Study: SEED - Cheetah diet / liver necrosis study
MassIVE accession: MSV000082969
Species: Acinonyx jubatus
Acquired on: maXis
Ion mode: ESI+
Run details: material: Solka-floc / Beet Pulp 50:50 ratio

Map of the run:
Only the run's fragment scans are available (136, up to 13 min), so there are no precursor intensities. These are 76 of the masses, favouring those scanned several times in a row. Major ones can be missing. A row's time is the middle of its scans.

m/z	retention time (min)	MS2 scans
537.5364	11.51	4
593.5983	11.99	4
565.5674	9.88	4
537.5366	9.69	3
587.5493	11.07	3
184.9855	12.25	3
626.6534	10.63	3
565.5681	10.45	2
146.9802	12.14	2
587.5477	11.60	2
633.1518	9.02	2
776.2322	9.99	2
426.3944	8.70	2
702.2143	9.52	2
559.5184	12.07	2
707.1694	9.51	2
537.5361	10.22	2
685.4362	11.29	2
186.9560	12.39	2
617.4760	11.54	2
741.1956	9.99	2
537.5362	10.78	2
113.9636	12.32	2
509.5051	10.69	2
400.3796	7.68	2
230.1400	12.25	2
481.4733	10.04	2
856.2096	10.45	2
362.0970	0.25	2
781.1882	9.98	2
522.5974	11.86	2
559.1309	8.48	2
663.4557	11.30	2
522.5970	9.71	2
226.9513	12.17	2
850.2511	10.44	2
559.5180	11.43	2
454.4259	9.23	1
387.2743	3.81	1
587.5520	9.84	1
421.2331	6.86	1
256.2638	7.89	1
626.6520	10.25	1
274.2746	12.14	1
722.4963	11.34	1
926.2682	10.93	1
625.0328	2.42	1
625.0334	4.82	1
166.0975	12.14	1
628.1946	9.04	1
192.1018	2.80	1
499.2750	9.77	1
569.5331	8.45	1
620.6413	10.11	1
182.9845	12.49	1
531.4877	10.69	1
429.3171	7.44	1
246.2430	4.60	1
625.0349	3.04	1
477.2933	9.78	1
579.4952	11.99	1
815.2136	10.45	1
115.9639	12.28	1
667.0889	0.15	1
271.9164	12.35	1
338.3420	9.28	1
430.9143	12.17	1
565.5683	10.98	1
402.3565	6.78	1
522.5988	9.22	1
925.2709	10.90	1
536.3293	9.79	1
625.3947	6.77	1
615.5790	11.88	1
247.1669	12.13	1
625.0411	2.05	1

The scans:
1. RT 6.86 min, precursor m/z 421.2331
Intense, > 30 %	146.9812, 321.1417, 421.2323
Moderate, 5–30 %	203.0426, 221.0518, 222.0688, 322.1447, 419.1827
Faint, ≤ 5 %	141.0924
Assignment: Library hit: Tri(butoxyethyl)phosphate; C18H39O7P; [M+Na]+; C(C)CCOCCOP(=O)(OCCOCCCC)OCCOCCCC.
Assigned peaks:
  146.9812: C2H5NaO4P+
  421.2323: C18H39NaO7P+ (precursor)

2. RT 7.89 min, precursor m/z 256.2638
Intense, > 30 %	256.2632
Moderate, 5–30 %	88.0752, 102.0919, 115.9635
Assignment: Tentatively Palmitamide, CCCCCCCCCCCCCCCC(N)=O or a related isomer (C16H33NO, [M+H]+). (p = 0.52).
Candidates for C16H33NO [M+H]+, with the chance of each:
  0.34 Palmitamide, CCCCCCCCCCCCCCCC(N)=O
  0.04 N-(12-methyltridecyl)acetamide, CC(=O)NCCCCCCCCCCCC(C)C
  0.04 4-Dodecylmorpholine, CCCCCCCCCCCCN1CCOCC1
  0.58 something else
Assigned peaks:
  88.0752: C4H10NO+
  102.0919: C5H12NO+
  256.2632: C16H34NO+ (precursor)

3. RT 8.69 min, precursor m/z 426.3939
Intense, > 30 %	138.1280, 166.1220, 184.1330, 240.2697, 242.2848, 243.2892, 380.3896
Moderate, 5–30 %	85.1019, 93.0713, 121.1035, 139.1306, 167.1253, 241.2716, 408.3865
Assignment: C26H52NO3+; most likely C26H51NO3 as [M+H]+. No structure assigned. (p = 0.99). Likely class: Fatty Acyls.
Candidates for C26H51NO3 [M+H]+, with the chance of each:
  0.18 CCCCCCCCCCCCCCCCNC(=O)CCCCCCCCC(=O)O (in silico)
  0.82 something else
Assigned peaks:
  85.1019: C6H13+
  138.1280: C9H16N+
  166.1220: C10H16NO+
  184.1330: C10H18NO2+
  240.2697: C16H34N+
  242.2848: C16H36N+
  380.3896: C25H50NO+

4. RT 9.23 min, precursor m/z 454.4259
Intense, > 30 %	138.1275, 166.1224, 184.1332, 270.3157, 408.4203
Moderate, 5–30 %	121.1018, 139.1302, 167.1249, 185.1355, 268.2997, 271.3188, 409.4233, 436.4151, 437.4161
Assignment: Tentatively 10-(octadecylamino)-10-oxodecanoic acid, CCCCCCCCCCCCCCCCCCNC(=O)CCCCCCCCC(=O)O or a related isomer (C28H55NO3, [M+H]+). (p = 0.69). Likely class: Fatty Acyls.
Assigned peaks:
  121.1018: C9H13+
  138.1275: C9H16N+
  166.1224: C10H16NO+
  184.1332: C10H18NO2+
  268.2997: C18H38N+
  270.3157: C18H40N+
  408.4203: C27H54NO+
  436.4151: C28H54NO2+

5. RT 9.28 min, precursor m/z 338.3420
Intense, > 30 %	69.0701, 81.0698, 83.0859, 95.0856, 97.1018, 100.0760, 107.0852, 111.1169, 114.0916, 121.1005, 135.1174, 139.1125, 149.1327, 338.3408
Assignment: C22H44NO+; most likely C22H43NO as [M+H]+. No structure assigned. (p = 0.95). Likely class: Fatty Acyls.
Assigned peaks:
  69.0701: C5H9+
  81.0698: C6H9+
  83.0859: C6H11+
  95.0856: C7H11+
  97.1018: C7H13+
  100.0760: C5H10NO+
  107.0852: C8H11+
  111.1169: C8H15+
  114.0916: C6H12NO+
  121.1005: C9H13+
  135.1174: C10H15+
  139.1125: C9H15O+
  149.1327: C11H17+
  338.3408: C22H44NO+ (precursor)

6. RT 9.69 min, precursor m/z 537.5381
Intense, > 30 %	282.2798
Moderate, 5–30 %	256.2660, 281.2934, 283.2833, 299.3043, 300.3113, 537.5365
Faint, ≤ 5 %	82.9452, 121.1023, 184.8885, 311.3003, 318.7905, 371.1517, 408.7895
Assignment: C34H69N2O2+; most likely C34H68N2O2 as [M+H]+. No structure assigned. This scan alone may not settle the call. (p = 0.82).
Candidates for C34H68N2O2 [M+H]+, with the chance of each:
  0.48 N-[2-(hexadecanoylamino)ethyl]hexadecanamide, CCCCCCCCCCCCCCCC(=O)NCCNC(=O)CCCCCCCCCCCCCCC
  0.03 2-hexyl-N-[2-(2-hexyldecanoylamino)ethyl]decanamide, CCCCCCCCC(CCCCCC)C(=O)NCCNC(=O)C(CCCCCC)CCCCCCCC
  0.49 something else
Assigned peaks:
  282.2798: C18H36NO+
  299.3043: C18H39N2O+
  537.5365: C34H69N2O2+ (precursor)

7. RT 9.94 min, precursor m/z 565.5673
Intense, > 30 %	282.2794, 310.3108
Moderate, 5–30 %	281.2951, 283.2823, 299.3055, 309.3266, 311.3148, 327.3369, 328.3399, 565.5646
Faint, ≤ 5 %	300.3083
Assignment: Likely N-[2-(hexadecanoylamino)ethyl]octadecanamide, CCCCCCCCCCCCCCCCCC(=O)NCCNC(=O)CCCCCCCCCCCCCCC or a close isomer (C36H72N2O2, [M+H]+). (p = 0.73). Likely class: Fatty Acyls.
Assigned peaks:
  281.2951: C18H37N2+
  282.2794: C18H36NO+
  299.3055: C18H39N2O+
  309.3266: C20H41N2+
  310.3108: C20H40NO+
  327.3369: C20H43N2O+
  565.5646: C36H73N2O2+ (precursor)

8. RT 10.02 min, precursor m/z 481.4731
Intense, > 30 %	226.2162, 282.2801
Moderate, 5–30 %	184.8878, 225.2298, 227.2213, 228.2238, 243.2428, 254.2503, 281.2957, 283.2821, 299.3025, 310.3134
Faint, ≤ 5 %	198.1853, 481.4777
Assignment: C30H61N2O2+; most likely C30H60N2O2 as [M+H]+. No structure assigned. (p = 0.97).
Candidates for C30H60N2O2 [M+H]+, with the chance of each:
  0.18 CCCCCCCCCCCCCCCC(=O)NCCNC(=O)CCCCCCCCCCC (in silico)
  0.82 something else
Assigned peaks:
  198.1853: C12H24NO+
  226.2162: C14H28NO+
  243.2428: C14H31N2O+
  281.2957: C18H37N2+
  282.2801: C18H36NO+
  481.4777: C30H61N2O2+ (precursor)

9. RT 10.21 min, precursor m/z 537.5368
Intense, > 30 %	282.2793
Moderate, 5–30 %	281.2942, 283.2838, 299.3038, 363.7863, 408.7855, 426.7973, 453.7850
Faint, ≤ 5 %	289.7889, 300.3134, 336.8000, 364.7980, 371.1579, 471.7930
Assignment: Tentatively N-[2-(hexadecanoylamino)ethyl]hexadecanamide, CCCCCCCCCCCCCCCC(=O)NCCNC(=O)CCCCCCCCCCCCCCC or a related isomer (C34H68N2O2, [M+H]+). (p = 0.68). Likely class: Fatty Acyls. This scan alone may not settle the call.
Assigned peaks:
  281.2942: C18H37N2+
  282.2793: C18H36NO+

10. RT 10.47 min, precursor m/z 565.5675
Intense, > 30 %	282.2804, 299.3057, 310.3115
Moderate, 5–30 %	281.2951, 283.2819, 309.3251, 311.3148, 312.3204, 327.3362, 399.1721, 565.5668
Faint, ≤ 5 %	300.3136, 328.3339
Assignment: Likely N-[2-(hexadecanoylamino)ethyl]octadecanamide, CCCCCCCCCCCCCCCCCC(=O)NCCNC(=O)CCCCCCCCCCCCCCC or a close isomer (C36H72N2O2, [M+H]+). (p = 0.73). Likely class: Fatty Acyls.
Assigned peaks:
  281.2951: C18H37N2+
  282.2804: C18H36NO+
  299.3057: C18H39N2O+
  309.3251: C20H41N2+
  310.3115: C20H40NO+
  327.3362: C20H43N2O+
  565.5668: C36H73N2O2+ (precursor)

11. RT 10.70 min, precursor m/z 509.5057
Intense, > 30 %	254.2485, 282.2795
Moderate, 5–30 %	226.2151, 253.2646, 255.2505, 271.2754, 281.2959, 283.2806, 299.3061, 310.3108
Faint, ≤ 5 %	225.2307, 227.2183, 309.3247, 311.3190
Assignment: Tentatively N-[2-(tetradecanoylamino)ethyl]hexadecanamide, CCCCCCCCCCCCCCCC(=O)NCCNC(=O)CCCCCCCCCCCCC or a related isomer (C32H64N2O2, [M+H]+). (p = 0.50). Likely class: Fatty Acyls.
Assigned peaks:
  253.2646: C16H33N2+
  254.2485: C16H32NO+
  271.2754: C16H35N2O+
  281.2959: C18H37N2+
  282.2795: C18H36NO+
  299.3061: C18H39N2O+
  310.3108: C20H40NO+

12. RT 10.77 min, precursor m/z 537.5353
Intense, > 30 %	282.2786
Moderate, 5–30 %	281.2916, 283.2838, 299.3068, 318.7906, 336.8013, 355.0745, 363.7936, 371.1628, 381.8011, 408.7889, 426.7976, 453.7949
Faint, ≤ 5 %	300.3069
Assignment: Tentatively N-[2-(hexadecanoylamino)ethyl]hexadecanamide, CCCCCCCCCCCCCCCC(=O)NCCNC(=O)CCCCCCCCCCCCCCC or a related isomer (C34H68N2O2, [M+H]+). (p = 0.64). Likely class: Fatty Acyls.
Assigned peaks:
  282.2786: C18H36NO+
  299.3068: C18H39N2O+

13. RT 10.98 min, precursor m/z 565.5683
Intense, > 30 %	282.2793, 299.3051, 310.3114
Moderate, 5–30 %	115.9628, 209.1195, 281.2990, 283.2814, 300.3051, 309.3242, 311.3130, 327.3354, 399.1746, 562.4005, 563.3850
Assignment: Tentatively N-[2-(hexadecanoylamino)ethyl]octadecanamide, CCCCCCCCCCCCCCCCCC(=O)NCCNC(=O)CCCCCCCCCCCCCCC or a related isomer (C36H72N2O2, [M+H]+). This scan alone may not settle the call. (p = 0.60).
Assigned peaks:
  282.2793: C18H36NO+
  299.3051: C18H39N2O+
  310.3114: C20H40NO+
  327.3354: C20H43N2O+

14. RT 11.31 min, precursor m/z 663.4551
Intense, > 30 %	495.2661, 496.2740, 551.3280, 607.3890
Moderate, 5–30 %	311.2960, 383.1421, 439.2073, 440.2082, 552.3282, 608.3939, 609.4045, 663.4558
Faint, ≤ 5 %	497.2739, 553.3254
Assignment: Tris(2,4-di-tert-butylphenyl)phosphate, C42H63O4P, [M+H]+, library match (level 2). SMILES CC(C)(C)c1ccc(OP(=O)(Oc2ccc(C(C)(C)C)cc2C(C)(C)C)Oc2ccc(C(C)(C)C)cc2C(C)(C)C)c(C(C)(C)C)c1 Regioisomers cannot be ruled out by MS2. Belongs to Organic acids and derivatives / Organic phosphoric acids and derivatives.
Assigned peaks:
  383.1421: C22H24O4P+
  495.2661: C30H40O4P+
  496.2740: C30H41O4P+•
  551.3280: C34H48O4P+
  607.3890: C38H56O4P+
  663.4558: C42H64O4P+ (precursor)

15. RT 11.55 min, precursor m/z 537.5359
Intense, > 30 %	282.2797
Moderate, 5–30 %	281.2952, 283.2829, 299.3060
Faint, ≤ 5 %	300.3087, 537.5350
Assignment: Tentatively N-[2-(hexadecanoylamino)ethyl]hexadecanamide, CCCCCCCCCCCCCCCC(=O)NCCNC(=O)CCCCCCCCCCCCCCC or a related isomer (C34H68N2O2, [M+H]+). (p = 0.68). Likely class: Fatty Acyls.
Assigned peaks:
  281.2952: C18H37N2+
  282.2797: C18H36NO+
  299.3060: C18H39N2O+
  537.5350: C34H69N2O2+ (precursor)

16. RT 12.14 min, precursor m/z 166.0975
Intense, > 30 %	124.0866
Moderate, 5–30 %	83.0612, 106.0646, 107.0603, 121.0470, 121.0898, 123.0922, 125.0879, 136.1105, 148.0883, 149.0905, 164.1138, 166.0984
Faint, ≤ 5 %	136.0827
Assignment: C8H12N3O+; most likely C8H11N3O as [M+H]+. No structure assigned. (p = 0.96).
Assigned peaks:
  83.0612: C4H7N2+
  106.0646: C7H8N+
  107.0603: C6H7N2+
  123.0922: C7H11N2+
  124.0866: C6H10N3+
  166.0984: C8H12N3O+ (precursor)

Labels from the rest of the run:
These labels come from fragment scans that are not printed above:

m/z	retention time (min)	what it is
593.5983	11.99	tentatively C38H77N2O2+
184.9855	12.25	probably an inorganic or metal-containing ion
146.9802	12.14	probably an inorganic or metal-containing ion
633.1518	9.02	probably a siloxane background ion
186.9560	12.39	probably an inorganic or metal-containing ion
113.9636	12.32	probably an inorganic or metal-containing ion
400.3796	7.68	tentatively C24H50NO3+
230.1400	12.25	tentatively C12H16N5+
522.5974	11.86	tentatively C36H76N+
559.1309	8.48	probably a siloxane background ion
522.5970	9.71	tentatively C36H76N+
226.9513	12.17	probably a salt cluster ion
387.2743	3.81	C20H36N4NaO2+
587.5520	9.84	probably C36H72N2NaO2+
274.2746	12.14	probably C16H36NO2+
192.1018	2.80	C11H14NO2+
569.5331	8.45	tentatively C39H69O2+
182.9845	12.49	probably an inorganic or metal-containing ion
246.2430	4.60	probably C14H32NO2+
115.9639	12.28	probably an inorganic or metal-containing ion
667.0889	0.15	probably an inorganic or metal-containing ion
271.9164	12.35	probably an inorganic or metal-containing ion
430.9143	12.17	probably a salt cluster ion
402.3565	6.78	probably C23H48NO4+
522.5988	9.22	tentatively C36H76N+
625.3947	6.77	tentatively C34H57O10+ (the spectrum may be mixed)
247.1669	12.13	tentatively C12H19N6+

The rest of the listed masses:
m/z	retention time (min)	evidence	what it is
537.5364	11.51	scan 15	tentatively N-[2-(hexadecanoylamino)ethyl]hexadecanamide or an isomer, C34H68N2O2 [M+H]+, usually a lab contaminant
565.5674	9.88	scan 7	likely N-[2-(hexadecanoylamino)ethyl]octadecanamide or an isomer, C36H72N2O2 [M+H]+, usually a lab contaminant
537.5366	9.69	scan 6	probably C34H68N2O2 [M+H]+
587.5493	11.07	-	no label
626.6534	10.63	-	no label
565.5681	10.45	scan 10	likely N-[2-(hexadecanoylamino)ethyl]octadecanamide or an isomer, C36H72N2O2 [M+H]+, usually a lab contaminant
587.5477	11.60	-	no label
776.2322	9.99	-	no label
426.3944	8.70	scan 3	probably C26H51NO3 [M+H]+
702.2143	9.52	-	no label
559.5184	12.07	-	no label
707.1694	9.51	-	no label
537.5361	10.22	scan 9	tentatively N-[2-(hexadecanoylamino)ethyl]hexadecanamide or an isomer, C34H68N2O2 [M+H]+, usually a lab contaminant
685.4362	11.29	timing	probably [M+Na]+ of the molecule that gives 663.4557 (putatively Tris(2,4-di-tert-butylphenyl)phosphate), usually a lab contaminant
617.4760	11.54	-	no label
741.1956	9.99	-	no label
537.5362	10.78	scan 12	tentatively N-[2-(hexadecanoylamino)ethyl]hexadecanamide or an isomer, C34H68N2O2 [M+H]+, usually a lab contaminant
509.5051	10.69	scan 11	tentatively N-[2-(tetradecanoylamino)ethyl]hexadecanamide or an isomer, C32H64N2O2 [M+H]+, usually a lab contaminant
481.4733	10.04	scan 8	probably C30H60N2O2 [M+H]+
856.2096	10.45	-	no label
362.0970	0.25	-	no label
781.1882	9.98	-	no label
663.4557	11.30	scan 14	putatively Tris(2,4-di-tert-butylphenyl)phosphate, C42H63O4P [M+H]+, usually a lab contaminant
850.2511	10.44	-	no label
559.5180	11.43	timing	probably [M+Na]+ of the molecule that gives 537.5364 (tentatively N-[2-(hexadecanoylamino)ethyl]hexadecanamide or an isomer), usually a lab contaminant
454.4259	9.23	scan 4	tentatively 10-(octadecylamino)-10-oxodecanoic acid or an isomer, C28H55NO3 [M+H]+, usually a lab contaminant
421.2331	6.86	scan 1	putatively Tri(butoxyethyl)phosphate, C18H39O7P [M+Na]+, usually a lab contaminant
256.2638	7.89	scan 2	tentatively Palmitamide or an isomer, C16H33NO [M+H]+, usually a lab contaminant
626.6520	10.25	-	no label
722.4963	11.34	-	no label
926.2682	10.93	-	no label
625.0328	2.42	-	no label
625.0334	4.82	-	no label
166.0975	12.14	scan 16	probably C8H11N3O [M+H]+
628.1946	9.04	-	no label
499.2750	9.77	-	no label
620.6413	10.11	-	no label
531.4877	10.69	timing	probably [M+Na]+ of the molecule that gives 509.5051 (C32H64N2O2), usually a lab contaminant
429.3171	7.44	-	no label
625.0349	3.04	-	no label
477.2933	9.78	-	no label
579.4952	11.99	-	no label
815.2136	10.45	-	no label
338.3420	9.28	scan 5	probably C22H43NO [M+H]+
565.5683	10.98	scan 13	tentatively N-[2-(hexadecanoylamino)ethyl]octadecanamide or an isomer, C36H72N2O2 [M+H]+, usually a lab contaminant
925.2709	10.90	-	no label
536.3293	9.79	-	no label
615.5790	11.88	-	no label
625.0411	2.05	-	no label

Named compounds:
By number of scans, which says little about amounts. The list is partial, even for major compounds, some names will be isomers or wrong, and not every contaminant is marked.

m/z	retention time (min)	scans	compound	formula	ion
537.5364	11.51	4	tentatively N-[2-(hexadecanoylamino)ethyl]hexadecanamide or an isomer, usually a lab contaminant	C34H68N2O2	[M+H]+
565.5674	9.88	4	likely N-[2-(hexadecanoylamino)ethyl]octadecanamide or an isomer, usually a lab contaminant	C36H72N2O2	[M+H]+
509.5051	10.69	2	tentatively N-[2-(tetradecanoylamino)ethyl]hexadecanamide or an isomer, usually a lab contaminant	C32H64N2O2	[M+H]+
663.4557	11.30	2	putatively Tris(2,4-di-tert-butylphenyl)phosphate, usually a lab contaminant	C42H63O4P	[M+H]+
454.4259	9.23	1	tentatively 10-(octadecylamino)-10-oxodecanoic acid or an isomer, usually a lab contaminant	C28H55NO3	[M+H]+
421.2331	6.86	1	putatively Tri(butoxyethyl)phosphate, usually a lab contaminant	C18H39O7P	[M+Na]+
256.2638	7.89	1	tentatively Palmitamide or an isomer, usually a lab contaminant	C16H33NO	[M+H]+